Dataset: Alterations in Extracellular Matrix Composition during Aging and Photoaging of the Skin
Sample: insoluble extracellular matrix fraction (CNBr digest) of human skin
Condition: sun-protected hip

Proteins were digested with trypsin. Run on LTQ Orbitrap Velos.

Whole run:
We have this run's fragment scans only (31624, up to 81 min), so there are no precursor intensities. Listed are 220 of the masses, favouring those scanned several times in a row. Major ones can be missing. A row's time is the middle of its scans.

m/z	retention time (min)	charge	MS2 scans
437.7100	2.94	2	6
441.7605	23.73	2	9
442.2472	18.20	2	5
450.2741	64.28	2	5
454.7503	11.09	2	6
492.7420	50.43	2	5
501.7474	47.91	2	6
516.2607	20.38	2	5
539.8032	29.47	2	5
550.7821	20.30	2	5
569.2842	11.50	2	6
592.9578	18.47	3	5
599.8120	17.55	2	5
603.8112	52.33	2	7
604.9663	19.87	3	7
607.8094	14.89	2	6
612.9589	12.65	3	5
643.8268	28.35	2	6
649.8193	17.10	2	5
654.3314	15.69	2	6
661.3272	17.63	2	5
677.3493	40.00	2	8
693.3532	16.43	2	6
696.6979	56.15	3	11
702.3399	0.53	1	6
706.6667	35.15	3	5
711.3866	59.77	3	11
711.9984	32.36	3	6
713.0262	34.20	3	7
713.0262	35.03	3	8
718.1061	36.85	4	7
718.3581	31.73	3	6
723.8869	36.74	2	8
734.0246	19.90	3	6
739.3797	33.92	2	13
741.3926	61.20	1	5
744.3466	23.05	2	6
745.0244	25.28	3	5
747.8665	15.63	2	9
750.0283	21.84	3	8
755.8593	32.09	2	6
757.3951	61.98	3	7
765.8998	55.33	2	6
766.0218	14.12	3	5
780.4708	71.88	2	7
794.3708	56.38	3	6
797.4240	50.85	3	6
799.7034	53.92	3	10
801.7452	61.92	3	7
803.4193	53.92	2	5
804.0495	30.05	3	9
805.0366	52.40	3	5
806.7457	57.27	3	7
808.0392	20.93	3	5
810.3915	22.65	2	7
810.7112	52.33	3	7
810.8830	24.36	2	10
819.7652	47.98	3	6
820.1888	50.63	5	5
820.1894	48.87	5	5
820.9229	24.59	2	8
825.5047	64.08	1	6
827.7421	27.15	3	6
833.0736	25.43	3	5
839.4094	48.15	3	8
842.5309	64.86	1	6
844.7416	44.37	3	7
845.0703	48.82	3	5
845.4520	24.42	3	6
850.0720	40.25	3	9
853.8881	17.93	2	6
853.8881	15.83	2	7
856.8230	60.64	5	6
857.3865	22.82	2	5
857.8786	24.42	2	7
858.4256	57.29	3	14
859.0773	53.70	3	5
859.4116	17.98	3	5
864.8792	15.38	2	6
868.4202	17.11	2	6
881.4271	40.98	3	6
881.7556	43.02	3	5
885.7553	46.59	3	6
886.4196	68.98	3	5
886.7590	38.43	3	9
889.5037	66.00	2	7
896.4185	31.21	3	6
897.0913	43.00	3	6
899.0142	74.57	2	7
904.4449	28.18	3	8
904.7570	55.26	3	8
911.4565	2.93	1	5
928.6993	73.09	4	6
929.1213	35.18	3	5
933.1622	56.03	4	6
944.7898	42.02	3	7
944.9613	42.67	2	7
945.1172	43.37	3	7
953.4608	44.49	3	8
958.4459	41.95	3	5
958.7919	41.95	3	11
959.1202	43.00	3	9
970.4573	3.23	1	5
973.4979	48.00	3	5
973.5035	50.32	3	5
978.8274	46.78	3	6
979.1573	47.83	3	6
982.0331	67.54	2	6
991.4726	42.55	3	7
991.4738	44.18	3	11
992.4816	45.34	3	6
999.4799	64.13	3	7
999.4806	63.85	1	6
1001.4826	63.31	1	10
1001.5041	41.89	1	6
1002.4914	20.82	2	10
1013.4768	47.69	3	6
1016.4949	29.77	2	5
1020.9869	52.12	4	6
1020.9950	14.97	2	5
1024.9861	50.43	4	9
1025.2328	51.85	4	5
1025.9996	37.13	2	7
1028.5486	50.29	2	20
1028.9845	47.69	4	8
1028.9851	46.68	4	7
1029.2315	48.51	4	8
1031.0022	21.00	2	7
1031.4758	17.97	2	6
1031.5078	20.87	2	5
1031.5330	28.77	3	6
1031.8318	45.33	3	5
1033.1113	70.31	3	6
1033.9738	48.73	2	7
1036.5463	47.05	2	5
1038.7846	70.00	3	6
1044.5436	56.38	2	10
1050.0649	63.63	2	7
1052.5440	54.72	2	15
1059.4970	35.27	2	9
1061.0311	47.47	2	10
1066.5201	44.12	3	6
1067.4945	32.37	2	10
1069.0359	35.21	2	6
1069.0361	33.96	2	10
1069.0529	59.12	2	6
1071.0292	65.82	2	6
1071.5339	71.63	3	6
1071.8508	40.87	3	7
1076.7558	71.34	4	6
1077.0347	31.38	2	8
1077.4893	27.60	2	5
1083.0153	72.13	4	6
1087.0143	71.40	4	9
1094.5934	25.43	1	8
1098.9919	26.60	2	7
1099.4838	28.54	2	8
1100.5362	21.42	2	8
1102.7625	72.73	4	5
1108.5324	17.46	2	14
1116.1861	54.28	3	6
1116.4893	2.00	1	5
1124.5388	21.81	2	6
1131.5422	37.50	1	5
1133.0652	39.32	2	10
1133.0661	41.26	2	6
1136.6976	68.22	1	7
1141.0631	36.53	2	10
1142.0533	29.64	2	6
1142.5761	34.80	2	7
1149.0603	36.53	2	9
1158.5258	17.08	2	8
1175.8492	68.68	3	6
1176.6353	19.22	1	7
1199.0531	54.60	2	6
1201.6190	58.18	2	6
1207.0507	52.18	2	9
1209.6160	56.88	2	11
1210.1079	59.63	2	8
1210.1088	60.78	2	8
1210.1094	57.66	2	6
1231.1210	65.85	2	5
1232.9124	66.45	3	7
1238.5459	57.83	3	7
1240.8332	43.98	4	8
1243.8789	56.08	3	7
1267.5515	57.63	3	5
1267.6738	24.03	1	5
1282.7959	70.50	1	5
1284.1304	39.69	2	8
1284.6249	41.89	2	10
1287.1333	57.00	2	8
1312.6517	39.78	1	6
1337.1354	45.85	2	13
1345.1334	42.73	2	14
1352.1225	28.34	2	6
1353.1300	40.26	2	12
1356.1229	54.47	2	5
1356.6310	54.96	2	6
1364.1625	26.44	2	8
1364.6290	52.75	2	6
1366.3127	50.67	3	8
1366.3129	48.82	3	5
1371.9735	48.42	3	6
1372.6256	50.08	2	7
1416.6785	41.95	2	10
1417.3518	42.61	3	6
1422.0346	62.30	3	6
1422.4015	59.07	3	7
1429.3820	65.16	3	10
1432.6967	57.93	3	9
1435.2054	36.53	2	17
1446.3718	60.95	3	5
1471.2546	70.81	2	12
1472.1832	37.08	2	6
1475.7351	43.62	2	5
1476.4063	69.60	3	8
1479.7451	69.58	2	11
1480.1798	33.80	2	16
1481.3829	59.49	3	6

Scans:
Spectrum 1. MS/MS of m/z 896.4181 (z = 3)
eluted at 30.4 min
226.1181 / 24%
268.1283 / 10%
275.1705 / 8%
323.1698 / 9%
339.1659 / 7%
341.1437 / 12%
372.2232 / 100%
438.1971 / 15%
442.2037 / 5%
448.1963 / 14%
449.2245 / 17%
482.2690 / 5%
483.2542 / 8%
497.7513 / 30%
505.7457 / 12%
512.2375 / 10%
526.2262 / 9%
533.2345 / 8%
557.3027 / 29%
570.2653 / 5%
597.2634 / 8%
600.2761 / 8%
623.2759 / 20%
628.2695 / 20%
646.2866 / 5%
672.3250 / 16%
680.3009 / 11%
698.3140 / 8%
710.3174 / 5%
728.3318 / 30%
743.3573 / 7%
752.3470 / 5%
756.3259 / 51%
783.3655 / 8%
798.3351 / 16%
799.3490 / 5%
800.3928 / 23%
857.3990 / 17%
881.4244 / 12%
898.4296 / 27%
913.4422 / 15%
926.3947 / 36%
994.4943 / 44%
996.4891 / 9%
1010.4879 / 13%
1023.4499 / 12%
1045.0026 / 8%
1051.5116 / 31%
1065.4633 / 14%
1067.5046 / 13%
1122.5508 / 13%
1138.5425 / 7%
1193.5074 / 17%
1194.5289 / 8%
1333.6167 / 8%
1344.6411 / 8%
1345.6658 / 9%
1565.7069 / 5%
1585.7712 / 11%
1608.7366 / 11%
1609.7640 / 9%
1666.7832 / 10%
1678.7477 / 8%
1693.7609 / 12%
Peak annotations: y3+ +GAK 275.1705, y4+ +P 372.2232, y6+ +GQ 557.3027, y7+ +D 672.3250, y8+ +A 743.3573, y9+ +G 800.3928, y10++ +P 449.2245, y11+ +P 994.4943, y11++ 497.7513, y12+ +G 1051.5116, y13+ +A 1122.5508, y20++ 881.4244, b6+ 570.2653, b8+ +GE 756.3259, b10+ +P(ox)G 926.3947, b11+ +P 1023.4499, b11++ 512.2375, b13+ +P(ox)G 1193.5074, b13++ 597.2634, b17+ 1565.7069, b17++ 783.3655, b19+ +AG 1693.7609, y5-NH3+ 483.2542, a8+ 728.3318, internal QP 226.1181, internal P(ox)GP 268.1283, internal AGPP 323.1698, internal P(ox)GPA 339.1659, internal PGAD 341.1437, internal P(ox)GPP(ox)G 438.1971, internal P(ox)GDR 442.2037, internal PGADGQ 526.2262, internal P(ox)GDRGE 628.2695
Candidate sequences:
1. GAP(ox)GDRGEP(ox)GPP(ox)GPAGFAGPPGADGQPGAK - tentative, 60%
Protein: Collagen alpha-1(I) chain (COL1A1, P02452), if the peptide is right

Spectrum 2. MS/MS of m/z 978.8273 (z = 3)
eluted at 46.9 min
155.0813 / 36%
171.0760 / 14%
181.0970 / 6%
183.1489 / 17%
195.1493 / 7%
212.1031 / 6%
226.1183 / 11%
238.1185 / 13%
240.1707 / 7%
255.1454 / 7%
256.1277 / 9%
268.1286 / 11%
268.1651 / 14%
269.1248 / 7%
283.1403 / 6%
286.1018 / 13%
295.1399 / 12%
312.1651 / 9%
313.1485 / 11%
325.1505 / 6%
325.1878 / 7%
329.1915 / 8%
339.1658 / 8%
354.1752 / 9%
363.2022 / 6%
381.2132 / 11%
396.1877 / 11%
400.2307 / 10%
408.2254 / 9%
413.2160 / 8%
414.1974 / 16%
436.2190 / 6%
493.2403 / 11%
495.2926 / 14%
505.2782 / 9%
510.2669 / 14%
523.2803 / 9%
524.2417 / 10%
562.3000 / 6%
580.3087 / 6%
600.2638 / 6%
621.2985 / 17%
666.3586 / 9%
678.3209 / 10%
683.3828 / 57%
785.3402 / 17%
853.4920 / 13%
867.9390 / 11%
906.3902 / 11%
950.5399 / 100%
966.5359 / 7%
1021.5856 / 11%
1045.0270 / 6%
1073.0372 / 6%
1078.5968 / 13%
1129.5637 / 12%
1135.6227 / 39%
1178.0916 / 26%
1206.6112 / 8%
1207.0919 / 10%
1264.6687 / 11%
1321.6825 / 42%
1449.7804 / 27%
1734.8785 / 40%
Peak annotations: y3+ +GPR 329.1915, y4+ +A 400.2307, y7+ +P(ox)GI 683.3828, y9+ +GL 853.4920, y10+ +P 950.5399, y11+ +A 1021.5856, y12+ +G 1078.5968, y13+ +G 1135.6227, y14+ +E 1264.6687, y15+ +G 1321.6825, y16+ +K 1449.7804, y19+ +P(ox)GD 1734.8785, y19++ 867.9390, y24++ 1073.0372, y25++ +P(ox) 1129.5637, y26++ +P 1178.0916, y27++ +G 1206.6112, b2+ +GP 155.0813, b3+ +T 256.1277, b4+ +G 313.1485, b6+ +PI 523.2803, b7+ +G 580.3087, y2-NH3+ 255.1454, y3-NH3+ 312.1651, y7-NH3+ 666.3586, b3-H2O+ 238.1185, b4-H2O+ 295.1399, b6-H2O+ 505.2782, b7-H2O+ 562.3000, a6+ 495.2926, internal P(ox)G 171.0760, internal GPA 226.1183, internal GPP(ox) 268.1286, internal GPI 268.1651, internal GPAG 283.1403, internal P(ox)GD 286.1018, internal GPP(ox)G 325.1505, internal GPIG 325.1878, internal P(ox)GPA 339.1658, internal PAGQ 354.1752, internal IGPP(ox) 381.2132, internal P(ox)GPAG 396.1877, internal P(ox)GDK 414.1974, internal PP(ox)GPA 436.2190, internal PP(ox)GPAG 493.2403, internal P(ox)GDKGE 600.2638
Candidate sequences:
1. GPTGPIGPP(ox)GPAGQP(ox)GDKGEGGAPGLP(ox)GIAGPR - fair, 75%
Protein: Collagen alpha-1(III) chain (COL3A1, P02461), if the peptide is right

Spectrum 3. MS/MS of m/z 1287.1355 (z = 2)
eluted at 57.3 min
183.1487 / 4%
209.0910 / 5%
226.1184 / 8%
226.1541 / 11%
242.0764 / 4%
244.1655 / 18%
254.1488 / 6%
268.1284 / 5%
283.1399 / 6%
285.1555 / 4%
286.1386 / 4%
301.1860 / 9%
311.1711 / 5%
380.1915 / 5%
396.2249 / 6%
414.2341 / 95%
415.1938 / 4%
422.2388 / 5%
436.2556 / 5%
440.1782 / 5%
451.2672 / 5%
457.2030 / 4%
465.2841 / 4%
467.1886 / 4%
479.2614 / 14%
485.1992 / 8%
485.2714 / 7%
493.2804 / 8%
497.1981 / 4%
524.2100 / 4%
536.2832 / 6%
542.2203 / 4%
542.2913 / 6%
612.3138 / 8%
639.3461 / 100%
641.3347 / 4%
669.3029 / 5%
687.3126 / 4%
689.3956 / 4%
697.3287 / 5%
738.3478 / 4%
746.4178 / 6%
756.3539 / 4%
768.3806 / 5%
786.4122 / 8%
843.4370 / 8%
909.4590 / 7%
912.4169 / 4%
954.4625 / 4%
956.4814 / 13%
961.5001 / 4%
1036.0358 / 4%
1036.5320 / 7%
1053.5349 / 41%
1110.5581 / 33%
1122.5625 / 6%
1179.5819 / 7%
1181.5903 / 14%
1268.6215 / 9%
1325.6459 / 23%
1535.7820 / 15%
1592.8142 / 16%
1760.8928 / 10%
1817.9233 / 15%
Peak annotations: y2+ +PK 244.1655, y3+ +G 301.1860, y4+ +P(ox) 414.2341, y5+ +A 485.2714, y6+ +G 542.2913, y7+ +P 639.3461, y8+ +F 786.4122, y9+ +G 843.4370, y10+ +P(ox) 956.4814, y11+ +P 1053.5349, y12+ +G 1110.5581, y13+ +A 1181.5903, y14+ +S 1268.6215, y15+ +G 1325.6459, y17+ +PI 1535.7820, y18+ +G 1592.8142, y20+ +PA 1760.8928, y21+ +G 1817.9233, y21++ 909.4590, y24++ +GPV 1036.0358, b9+ 756.3539, y2-H2O+ 226.1541, y4-H2O+ 396.2249, b3-H2O+ 242.0764, b6-H2O+ 485.1992, b7-H2O+ 542.2203, b9-H2O+ 738.3478, internal GPA 226.1184, internal VGP 254.1488, internal GPP(ox) 268.1284, internal GPAG 283.1399, internal GPVG 311.1711, internal PP(ox)GF 415.1938, internal PVGPA 422.2388, internal PAGPI 436.2556, internal PVGPAG 479.2614, y24++ M+1 1036.5320
Candidate sequences:
1. GSDGSVGPVGPAGPIGSAGPP(ox)GFPGAP(ox)GPK - good, 90%
Protein: Collagen alpha-2(I) chain (COL1A2, P08123)

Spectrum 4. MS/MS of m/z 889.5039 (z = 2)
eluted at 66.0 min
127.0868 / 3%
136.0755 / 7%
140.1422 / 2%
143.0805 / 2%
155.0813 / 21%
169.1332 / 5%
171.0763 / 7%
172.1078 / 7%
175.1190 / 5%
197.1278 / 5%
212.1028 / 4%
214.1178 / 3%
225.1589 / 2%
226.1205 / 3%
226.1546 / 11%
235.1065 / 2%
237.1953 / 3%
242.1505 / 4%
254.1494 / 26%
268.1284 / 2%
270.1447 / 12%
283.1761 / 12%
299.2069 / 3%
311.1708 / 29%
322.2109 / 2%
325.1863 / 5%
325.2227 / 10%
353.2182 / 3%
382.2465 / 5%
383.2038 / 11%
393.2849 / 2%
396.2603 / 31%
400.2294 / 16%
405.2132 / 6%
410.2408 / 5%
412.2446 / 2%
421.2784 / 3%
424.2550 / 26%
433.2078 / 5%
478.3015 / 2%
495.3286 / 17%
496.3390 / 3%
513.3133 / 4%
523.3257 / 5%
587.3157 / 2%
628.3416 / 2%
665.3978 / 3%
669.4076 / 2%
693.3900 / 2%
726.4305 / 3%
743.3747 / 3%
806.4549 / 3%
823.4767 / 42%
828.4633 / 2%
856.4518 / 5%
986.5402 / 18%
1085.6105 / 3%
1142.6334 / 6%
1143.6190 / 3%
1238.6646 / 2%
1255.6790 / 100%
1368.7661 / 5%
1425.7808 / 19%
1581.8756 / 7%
Peak annotations: y1+ +R 175.1190, y4+ +PGA 400.2294, y5+ +L 513.3133, y7+ +GV 669.4076, y8+ +G 726.4305, y9+ +P 823.4767, y9++ 412.2446, y10+ +Y 986.5402, y11+ +V 1085.6105, y12+ +G 1142.6334, y13+ +P(ox) 1255.6790, y13++ 628.3416, y14+ +L 1368.7661, y15+ +G 1425.7808, y17+ +GV 1581.8756, b2+ +VP 197.1278, b3+ +G 254.1494, b4+ +V 353.2182, b5+ +G 410.2408, b6+ +L 523.3257, b8+ +P(ox)G 693.3900, y4-NH3+ 383.2038, y9-NH3+ 806.4549, y13-NH3+ 1238.6646, a2+ 169.1332, a3+ 226.1546, a4+ 325.2227, a5+ 382.2465, a6+ 495.3286, a8+ 665.3978, internal PG-CO 127.0868, internal P(ox)G-CO 143.0805, internal PG 155.0813, internal P(ox)G 171.0763, internal PGG 212.1028, internal GVG 214.1178, internal PGA 226.1205, internal P(ox)GV 270.1447, internal PGVG 311.1708, internal PGVGL 424.2550, internal P(ox)GVY 433.2078, Y immonium 136.0755
Candidate sequences:
1. VPGVGLP(ox)GVYPGGVLPGAR - good, 90%
Protein: Elastin (ELN, P15502)

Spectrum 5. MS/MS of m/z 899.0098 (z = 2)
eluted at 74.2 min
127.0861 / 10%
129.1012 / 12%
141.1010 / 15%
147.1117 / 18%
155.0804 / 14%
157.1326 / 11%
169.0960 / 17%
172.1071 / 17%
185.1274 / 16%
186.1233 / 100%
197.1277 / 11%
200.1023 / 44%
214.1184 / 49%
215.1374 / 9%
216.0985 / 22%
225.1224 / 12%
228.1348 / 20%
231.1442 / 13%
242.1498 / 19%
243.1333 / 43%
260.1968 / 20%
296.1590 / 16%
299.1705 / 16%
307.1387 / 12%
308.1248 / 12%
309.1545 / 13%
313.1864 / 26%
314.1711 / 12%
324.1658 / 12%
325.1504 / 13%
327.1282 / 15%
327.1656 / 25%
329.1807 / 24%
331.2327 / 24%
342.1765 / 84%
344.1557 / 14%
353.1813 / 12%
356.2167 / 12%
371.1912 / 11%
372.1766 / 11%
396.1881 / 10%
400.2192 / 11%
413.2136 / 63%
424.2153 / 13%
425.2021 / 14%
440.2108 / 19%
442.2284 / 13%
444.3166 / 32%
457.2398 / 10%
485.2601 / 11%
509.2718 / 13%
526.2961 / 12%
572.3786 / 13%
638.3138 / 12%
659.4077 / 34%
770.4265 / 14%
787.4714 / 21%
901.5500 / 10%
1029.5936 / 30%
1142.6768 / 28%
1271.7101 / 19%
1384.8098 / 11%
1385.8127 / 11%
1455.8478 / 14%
Peak annotations: y1+ +K 147.1117, y2+ +L 260.1968, y3+ +A 331.2327, y4+ +L 444.3166, y5+ +Q 572.3786, y6+ +S 659.4077, y7+ +Q 787.4714, y9+ +EL 1029.5936, y10+ +I 1142.6768, y11+ +E 1271.7101, y12+ +L 1384.8098, y13+ +A 1455.8478, b2+ +NV 214.1184, b3+ +Q 342.1765, b4+ +A 413.2136, b5+ +L 526.2961, y1-H2O+ 129.1012, b3-H2O+ 324.1658, b3-NH3+ 325.1504, b4-NH3+ 396.1881, b5-NH3+ 509.2718, b6-NH3+ 638.3138, a2+ 186.1233, internal AL-CO 157.1326, internal QA-CO 172.1071, internal AL 185.1274, internal QA 200.1023, internal LE-CO 215.1374, internal QS 216.0985, internal LE-H2O 225.1224, internal VQ 228.1348, internal LQ 242.1498, internal LE 243.1333, internal ALE-H2O 296.1590, internal VQA 299.1705, internal QAL 313.1864, internal ALE 314.1711, internal LQS 329.1807, internal QSQ 344.1557, internal ELQ-H2O 353.1813, internal LEI 356.2167, internal ELQ 371.1912, internal EIE 372.1766, internal SQLA 400.2192, internal QALE 442.2284, internal LQSQ 457.2398, internal LEIE 485.2601, y12+ M+1 1385.8127
Candidate sequences:
1. NVQALEIELQSQLALK - firm, 99%
Protein: Keratin, type I cytoskeletal 10 (KRT10, P13645) (or a close relative)

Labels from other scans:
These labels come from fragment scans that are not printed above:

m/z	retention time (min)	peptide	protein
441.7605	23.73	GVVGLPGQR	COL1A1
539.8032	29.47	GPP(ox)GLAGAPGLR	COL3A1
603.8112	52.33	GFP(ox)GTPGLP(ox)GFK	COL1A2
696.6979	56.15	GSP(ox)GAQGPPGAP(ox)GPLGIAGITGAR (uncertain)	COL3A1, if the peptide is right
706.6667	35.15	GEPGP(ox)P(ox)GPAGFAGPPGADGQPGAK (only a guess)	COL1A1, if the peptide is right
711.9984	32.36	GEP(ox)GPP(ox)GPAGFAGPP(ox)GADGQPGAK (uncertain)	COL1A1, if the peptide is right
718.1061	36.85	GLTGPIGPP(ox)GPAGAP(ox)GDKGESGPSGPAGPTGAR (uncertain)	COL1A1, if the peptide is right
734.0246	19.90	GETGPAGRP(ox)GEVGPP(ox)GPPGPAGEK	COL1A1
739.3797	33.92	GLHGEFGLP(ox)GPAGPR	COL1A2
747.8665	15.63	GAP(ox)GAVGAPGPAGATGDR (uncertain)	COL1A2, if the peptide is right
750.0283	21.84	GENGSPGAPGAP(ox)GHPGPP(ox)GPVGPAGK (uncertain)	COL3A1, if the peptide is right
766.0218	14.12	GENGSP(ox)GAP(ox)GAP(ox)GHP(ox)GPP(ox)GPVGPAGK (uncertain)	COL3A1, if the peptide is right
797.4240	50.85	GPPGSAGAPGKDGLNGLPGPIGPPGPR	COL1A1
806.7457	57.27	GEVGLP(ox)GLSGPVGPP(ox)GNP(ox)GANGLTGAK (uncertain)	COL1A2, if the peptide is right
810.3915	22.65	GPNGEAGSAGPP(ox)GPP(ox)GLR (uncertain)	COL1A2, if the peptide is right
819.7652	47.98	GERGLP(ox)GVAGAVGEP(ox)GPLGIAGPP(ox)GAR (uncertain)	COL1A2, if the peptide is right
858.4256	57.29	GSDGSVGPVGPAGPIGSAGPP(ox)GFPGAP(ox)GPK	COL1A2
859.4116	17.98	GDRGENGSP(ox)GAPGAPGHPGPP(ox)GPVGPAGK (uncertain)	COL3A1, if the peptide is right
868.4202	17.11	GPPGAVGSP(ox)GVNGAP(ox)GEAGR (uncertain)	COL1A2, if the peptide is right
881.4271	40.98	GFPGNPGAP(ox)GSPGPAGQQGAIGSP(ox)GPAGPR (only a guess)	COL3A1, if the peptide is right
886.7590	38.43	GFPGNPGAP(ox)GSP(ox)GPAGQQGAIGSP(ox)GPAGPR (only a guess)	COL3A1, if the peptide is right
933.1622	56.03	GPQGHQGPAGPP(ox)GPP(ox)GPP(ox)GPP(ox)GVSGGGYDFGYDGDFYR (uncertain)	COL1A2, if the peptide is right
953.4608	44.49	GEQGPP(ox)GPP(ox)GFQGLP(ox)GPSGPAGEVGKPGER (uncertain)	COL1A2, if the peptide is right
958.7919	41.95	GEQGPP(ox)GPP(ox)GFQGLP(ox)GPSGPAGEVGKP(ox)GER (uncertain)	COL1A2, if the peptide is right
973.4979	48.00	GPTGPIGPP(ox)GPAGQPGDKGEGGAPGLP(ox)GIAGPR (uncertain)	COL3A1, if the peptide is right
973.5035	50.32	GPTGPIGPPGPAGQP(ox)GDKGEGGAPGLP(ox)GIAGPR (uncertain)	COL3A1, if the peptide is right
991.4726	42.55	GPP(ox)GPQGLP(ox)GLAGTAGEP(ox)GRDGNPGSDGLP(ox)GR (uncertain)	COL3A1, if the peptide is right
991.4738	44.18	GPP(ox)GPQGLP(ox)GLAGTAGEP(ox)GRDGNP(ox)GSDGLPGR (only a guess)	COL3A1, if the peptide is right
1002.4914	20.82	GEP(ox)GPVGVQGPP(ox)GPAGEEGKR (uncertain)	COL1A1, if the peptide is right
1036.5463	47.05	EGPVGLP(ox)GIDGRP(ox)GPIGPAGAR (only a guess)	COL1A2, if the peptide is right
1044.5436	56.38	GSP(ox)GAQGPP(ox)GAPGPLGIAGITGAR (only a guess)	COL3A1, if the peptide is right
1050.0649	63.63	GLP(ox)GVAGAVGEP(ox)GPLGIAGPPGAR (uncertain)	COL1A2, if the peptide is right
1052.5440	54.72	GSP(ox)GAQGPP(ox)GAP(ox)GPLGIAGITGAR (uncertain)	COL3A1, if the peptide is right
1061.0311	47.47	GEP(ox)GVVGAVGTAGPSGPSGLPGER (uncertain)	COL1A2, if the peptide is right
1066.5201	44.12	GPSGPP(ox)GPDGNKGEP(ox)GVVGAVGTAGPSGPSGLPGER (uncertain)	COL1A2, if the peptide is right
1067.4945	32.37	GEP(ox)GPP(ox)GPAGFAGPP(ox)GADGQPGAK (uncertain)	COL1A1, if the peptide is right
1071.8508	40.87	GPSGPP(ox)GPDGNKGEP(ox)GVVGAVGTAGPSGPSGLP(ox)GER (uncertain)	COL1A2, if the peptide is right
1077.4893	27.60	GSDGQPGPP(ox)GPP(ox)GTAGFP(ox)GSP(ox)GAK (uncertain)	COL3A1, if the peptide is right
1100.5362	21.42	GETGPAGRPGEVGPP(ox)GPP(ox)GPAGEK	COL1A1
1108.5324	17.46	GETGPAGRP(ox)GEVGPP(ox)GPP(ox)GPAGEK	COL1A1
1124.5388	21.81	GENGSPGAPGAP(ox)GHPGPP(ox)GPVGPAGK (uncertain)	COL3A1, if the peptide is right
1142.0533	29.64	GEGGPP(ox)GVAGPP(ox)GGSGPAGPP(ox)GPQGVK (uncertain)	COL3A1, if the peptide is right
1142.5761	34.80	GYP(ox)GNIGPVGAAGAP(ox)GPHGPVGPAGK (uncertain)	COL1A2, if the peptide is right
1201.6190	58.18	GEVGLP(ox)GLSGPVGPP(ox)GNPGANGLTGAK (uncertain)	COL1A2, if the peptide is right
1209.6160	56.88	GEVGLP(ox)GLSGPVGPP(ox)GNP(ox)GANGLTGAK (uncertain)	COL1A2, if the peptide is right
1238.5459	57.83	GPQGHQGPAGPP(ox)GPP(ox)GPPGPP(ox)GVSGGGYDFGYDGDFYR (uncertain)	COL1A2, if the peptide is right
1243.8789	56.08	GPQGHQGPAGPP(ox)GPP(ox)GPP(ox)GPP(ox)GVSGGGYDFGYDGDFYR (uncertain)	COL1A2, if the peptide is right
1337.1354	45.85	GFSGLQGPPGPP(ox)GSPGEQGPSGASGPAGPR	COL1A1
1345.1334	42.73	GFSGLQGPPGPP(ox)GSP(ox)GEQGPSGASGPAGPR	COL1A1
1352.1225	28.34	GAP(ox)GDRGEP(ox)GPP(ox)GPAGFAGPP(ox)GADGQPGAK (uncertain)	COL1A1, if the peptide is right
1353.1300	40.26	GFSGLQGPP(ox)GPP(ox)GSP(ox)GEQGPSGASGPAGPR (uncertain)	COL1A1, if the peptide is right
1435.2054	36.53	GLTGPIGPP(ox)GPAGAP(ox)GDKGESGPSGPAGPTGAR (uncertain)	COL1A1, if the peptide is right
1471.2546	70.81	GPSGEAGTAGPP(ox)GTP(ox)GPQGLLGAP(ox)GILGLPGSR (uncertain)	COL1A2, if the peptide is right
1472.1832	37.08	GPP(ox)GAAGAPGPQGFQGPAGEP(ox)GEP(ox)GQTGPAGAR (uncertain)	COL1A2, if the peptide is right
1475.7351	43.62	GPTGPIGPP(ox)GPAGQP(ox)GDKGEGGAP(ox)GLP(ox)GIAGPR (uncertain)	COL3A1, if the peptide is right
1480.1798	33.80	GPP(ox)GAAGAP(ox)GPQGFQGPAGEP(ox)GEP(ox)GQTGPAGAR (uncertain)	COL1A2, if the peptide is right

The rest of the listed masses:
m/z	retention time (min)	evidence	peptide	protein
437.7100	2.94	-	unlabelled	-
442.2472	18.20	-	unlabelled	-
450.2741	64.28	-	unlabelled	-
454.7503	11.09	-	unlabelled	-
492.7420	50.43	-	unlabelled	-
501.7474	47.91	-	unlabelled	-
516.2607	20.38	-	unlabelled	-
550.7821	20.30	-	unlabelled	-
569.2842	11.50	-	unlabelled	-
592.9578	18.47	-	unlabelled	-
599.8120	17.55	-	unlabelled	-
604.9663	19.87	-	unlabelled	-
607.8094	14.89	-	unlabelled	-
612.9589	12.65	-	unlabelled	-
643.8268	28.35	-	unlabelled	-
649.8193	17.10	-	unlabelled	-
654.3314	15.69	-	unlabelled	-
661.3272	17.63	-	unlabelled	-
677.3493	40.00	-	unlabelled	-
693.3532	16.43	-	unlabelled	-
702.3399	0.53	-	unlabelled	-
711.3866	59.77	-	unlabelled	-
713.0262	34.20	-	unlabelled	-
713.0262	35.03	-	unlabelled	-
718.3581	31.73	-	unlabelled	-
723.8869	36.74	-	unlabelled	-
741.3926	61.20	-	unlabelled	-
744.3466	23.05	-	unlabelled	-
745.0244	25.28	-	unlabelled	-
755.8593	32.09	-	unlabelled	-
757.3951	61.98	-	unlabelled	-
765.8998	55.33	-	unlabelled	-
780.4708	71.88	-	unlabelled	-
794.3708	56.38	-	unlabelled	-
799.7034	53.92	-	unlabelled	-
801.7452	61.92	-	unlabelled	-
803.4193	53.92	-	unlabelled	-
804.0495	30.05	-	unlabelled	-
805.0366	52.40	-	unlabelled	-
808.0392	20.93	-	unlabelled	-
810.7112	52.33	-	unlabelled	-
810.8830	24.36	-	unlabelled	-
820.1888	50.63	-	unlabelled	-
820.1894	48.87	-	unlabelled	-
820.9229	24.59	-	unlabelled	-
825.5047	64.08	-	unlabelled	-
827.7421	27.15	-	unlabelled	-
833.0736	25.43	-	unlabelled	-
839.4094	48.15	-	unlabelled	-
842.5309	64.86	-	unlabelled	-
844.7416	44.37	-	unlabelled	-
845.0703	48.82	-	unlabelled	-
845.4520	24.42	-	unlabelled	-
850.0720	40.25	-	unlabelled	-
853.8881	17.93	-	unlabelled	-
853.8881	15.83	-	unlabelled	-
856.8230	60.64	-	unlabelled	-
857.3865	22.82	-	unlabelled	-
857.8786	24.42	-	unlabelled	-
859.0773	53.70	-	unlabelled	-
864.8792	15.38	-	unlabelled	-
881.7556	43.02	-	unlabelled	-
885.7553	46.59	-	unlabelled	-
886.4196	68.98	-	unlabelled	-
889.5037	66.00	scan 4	VPGVGLP(ox)GVYPGGVLPGAR	ELN
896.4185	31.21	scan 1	GAP(ox)GDRGEP(ox)GPP(ox)GPAGFAGPPGADGQPGAK (uncertain)	COL1A1, if the peptide is right
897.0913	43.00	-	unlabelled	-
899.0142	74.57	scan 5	NVQALEIELQSQLALK	KRT10 (or a close relative)
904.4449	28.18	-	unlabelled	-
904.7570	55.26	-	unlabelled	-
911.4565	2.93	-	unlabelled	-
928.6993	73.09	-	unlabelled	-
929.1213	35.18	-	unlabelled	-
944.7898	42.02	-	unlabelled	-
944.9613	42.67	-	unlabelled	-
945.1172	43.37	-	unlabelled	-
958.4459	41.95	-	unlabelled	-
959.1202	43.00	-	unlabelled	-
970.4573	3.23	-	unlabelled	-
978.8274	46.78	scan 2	GPTGPIGPP(ox)GPAGQP(ox)GDKGEGGAPGLP(ox)GIAGPR (uncertain)	COL3A1, if the peptide is right
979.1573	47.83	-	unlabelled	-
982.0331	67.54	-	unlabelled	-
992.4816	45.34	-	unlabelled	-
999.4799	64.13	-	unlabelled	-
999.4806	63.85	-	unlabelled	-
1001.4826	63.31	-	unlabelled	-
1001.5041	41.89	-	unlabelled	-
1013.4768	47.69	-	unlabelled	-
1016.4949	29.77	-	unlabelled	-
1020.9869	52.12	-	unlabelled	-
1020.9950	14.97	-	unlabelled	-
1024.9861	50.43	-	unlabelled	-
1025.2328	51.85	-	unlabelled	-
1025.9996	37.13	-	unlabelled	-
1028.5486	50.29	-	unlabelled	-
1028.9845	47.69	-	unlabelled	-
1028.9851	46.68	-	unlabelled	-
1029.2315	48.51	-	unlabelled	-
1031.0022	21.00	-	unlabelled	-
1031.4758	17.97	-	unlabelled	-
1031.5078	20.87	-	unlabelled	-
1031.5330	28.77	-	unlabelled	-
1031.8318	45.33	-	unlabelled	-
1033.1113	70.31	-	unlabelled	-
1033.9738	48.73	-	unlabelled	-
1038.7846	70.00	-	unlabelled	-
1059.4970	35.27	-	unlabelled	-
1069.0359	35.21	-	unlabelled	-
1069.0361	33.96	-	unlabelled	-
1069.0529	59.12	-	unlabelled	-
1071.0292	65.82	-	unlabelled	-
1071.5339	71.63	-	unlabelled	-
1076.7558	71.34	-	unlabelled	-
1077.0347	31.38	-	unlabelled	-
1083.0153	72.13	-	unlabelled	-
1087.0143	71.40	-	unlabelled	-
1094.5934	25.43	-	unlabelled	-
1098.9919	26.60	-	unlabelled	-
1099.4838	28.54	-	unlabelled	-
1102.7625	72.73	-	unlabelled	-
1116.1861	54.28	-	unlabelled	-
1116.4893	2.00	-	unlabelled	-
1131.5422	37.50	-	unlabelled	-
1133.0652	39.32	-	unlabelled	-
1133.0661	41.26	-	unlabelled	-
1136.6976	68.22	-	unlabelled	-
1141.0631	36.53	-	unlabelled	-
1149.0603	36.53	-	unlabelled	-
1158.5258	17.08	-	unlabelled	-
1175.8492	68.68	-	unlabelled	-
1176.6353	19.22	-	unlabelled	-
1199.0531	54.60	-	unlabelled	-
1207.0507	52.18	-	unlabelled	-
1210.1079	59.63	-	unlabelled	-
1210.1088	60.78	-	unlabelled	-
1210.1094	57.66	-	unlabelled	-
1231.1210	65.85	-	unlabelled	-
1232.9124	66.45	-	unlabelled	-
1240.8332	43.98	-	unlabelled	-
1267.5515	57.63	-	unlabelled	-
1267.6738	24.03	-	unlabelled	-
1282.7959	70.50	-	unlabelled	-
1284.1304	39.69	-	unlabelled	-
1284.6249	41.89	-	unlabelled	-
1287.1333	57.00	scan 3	GSDGSVGPVGPAGPIGSAGPP(ox)GFPGAP(ox)GPK	COL1A2
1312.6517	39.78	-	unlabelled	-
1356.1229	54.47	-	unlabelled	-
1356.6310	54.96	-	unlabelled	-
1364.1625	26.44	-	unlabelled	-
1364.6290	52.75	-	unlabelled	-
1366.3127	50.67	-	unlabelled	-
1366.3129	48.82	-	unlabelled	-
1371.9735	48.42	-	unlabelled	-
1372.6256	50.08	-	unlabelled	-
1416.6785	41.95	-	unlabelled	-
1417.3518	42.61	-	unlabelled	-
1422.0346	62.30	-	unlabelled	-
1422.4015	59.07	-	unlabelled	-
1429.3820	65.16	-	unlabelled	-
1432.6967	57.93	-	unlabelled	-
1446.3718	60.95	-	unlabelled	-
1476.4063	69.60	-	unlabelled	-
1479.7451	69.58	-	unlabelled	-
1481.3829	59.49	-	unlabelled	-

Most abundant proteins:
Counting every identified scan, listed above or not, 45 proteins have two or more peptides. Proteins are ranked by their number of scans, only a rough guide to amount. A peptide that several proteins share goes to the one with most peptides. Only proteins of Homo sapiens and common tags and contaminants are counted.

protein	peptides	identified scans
Collagen alpha-1(I) chain (COL1A1, P02452)	123	906
Collagen alpha-2(I) chain (COL1A2, P08123)	104	682
Collagen alpha-1(III) chain (COL3A1, P02461)	61	419
Collagen alpha-3(VI) chain (COL6A3, P12111)	33	50
Keratin, type I cytoskeletal 10 (KRT10, P13645)	26	45
Elastin (ELN, P15502)	22	31
Keratin, type II cytoskeletal 1 (KRT1, P04264)	16	30
Keratin, type II cytoskeletal 2 epidermal (KRT2, P35908)	18	23
Collagen alpha-1(V) chain (COL5A1, P20908)	6	19
Decorin (DCN, P07585)	7	13
Collagen alpha-2(V) chain (COL5A2, P05997)	8	11
Collagen alpha-1(VI) chain (COL6A1, P12109)	7	11
Periostin (POSTN, Q15063)	9	10
Trypsin (P00761, Sus scrofa), a common contaminant	5	9
Keratin, type I cytoskeletal 14 (KRT14, P02533)	7	8
Collagen alpha-2(VI) chain (COL6A2, P12110)	7	7
Basement membrane-specific heparan sulfate proteoglycan core protein (HSPG2, P98160)	7	7
Keratin, type I cuticular Ha1 (KRT31, Q15323) (or a close relative)	6	7
Mimecan (OGN, P20774)	6	7
Lumican (LUM, P51884)	5	7
Keratin, type II cytoskeletal 5 (KRT5, P13647)	4	7
Keratin, type I cytoskeletal 9 (KRT9, P35527)	5	6
Fibrillin-1 (FBN1, P35555)	5	5
Complement C4-A (C4A, P0C0L4)	4	5
Albumin (ALB, P02768)	4	4
Collagen alpha-1(VII) chain (COL7A1, Q02388)	4	4
Keratin, type II cytoskeletal 73 (KRT73, Q86Y46) (or a close relative)	3	4
Fibulin-2 (FBLN2, P98095)	3	4
Biglycan (BGN, P21810)	3	4
Desmoplakin (DSP, P15924)	3	3
Fibulin-5 (FBLN5, Q9UBX5)	3	3
Serum amyloid P-component (APCS, P02743)	3	3
Tubulin alpha-1B chain (TUBA1B, P68363) (or a close relative)	3	3
Histone H4 (H4C1, P62805)	2	3
Microfibril-associated glycoprotein 4 (MFAP4, P55083)	2	3
Prolargin (PRELP, P51888)	2	3
Histone H3.3 (H3-3A, P84243) (or a close relative)	2	2
Fibulin-1 (FBLN1, P23142)	2	2
Keratin, type II cytoskeletal 71 (KRT71, Q3SY84)	2	2
Keratin, type II cuticular Hb6 (KRT86, O43790) (or a close relative)	2	2
Desmin (DES, P17661)	2	2
Keratin, type I cytoskeletal 27 (KRT27, Q7Z3Y8) (or a close relative)	2	2
Desmoglein-1 (DSG1, Q02413)	2	2
Hemoglobin subunit beta (HBB, P68871) (or a close relative)	2	2
Keratin, type I cuticular Ha4 (KRT34, O76011)	2	2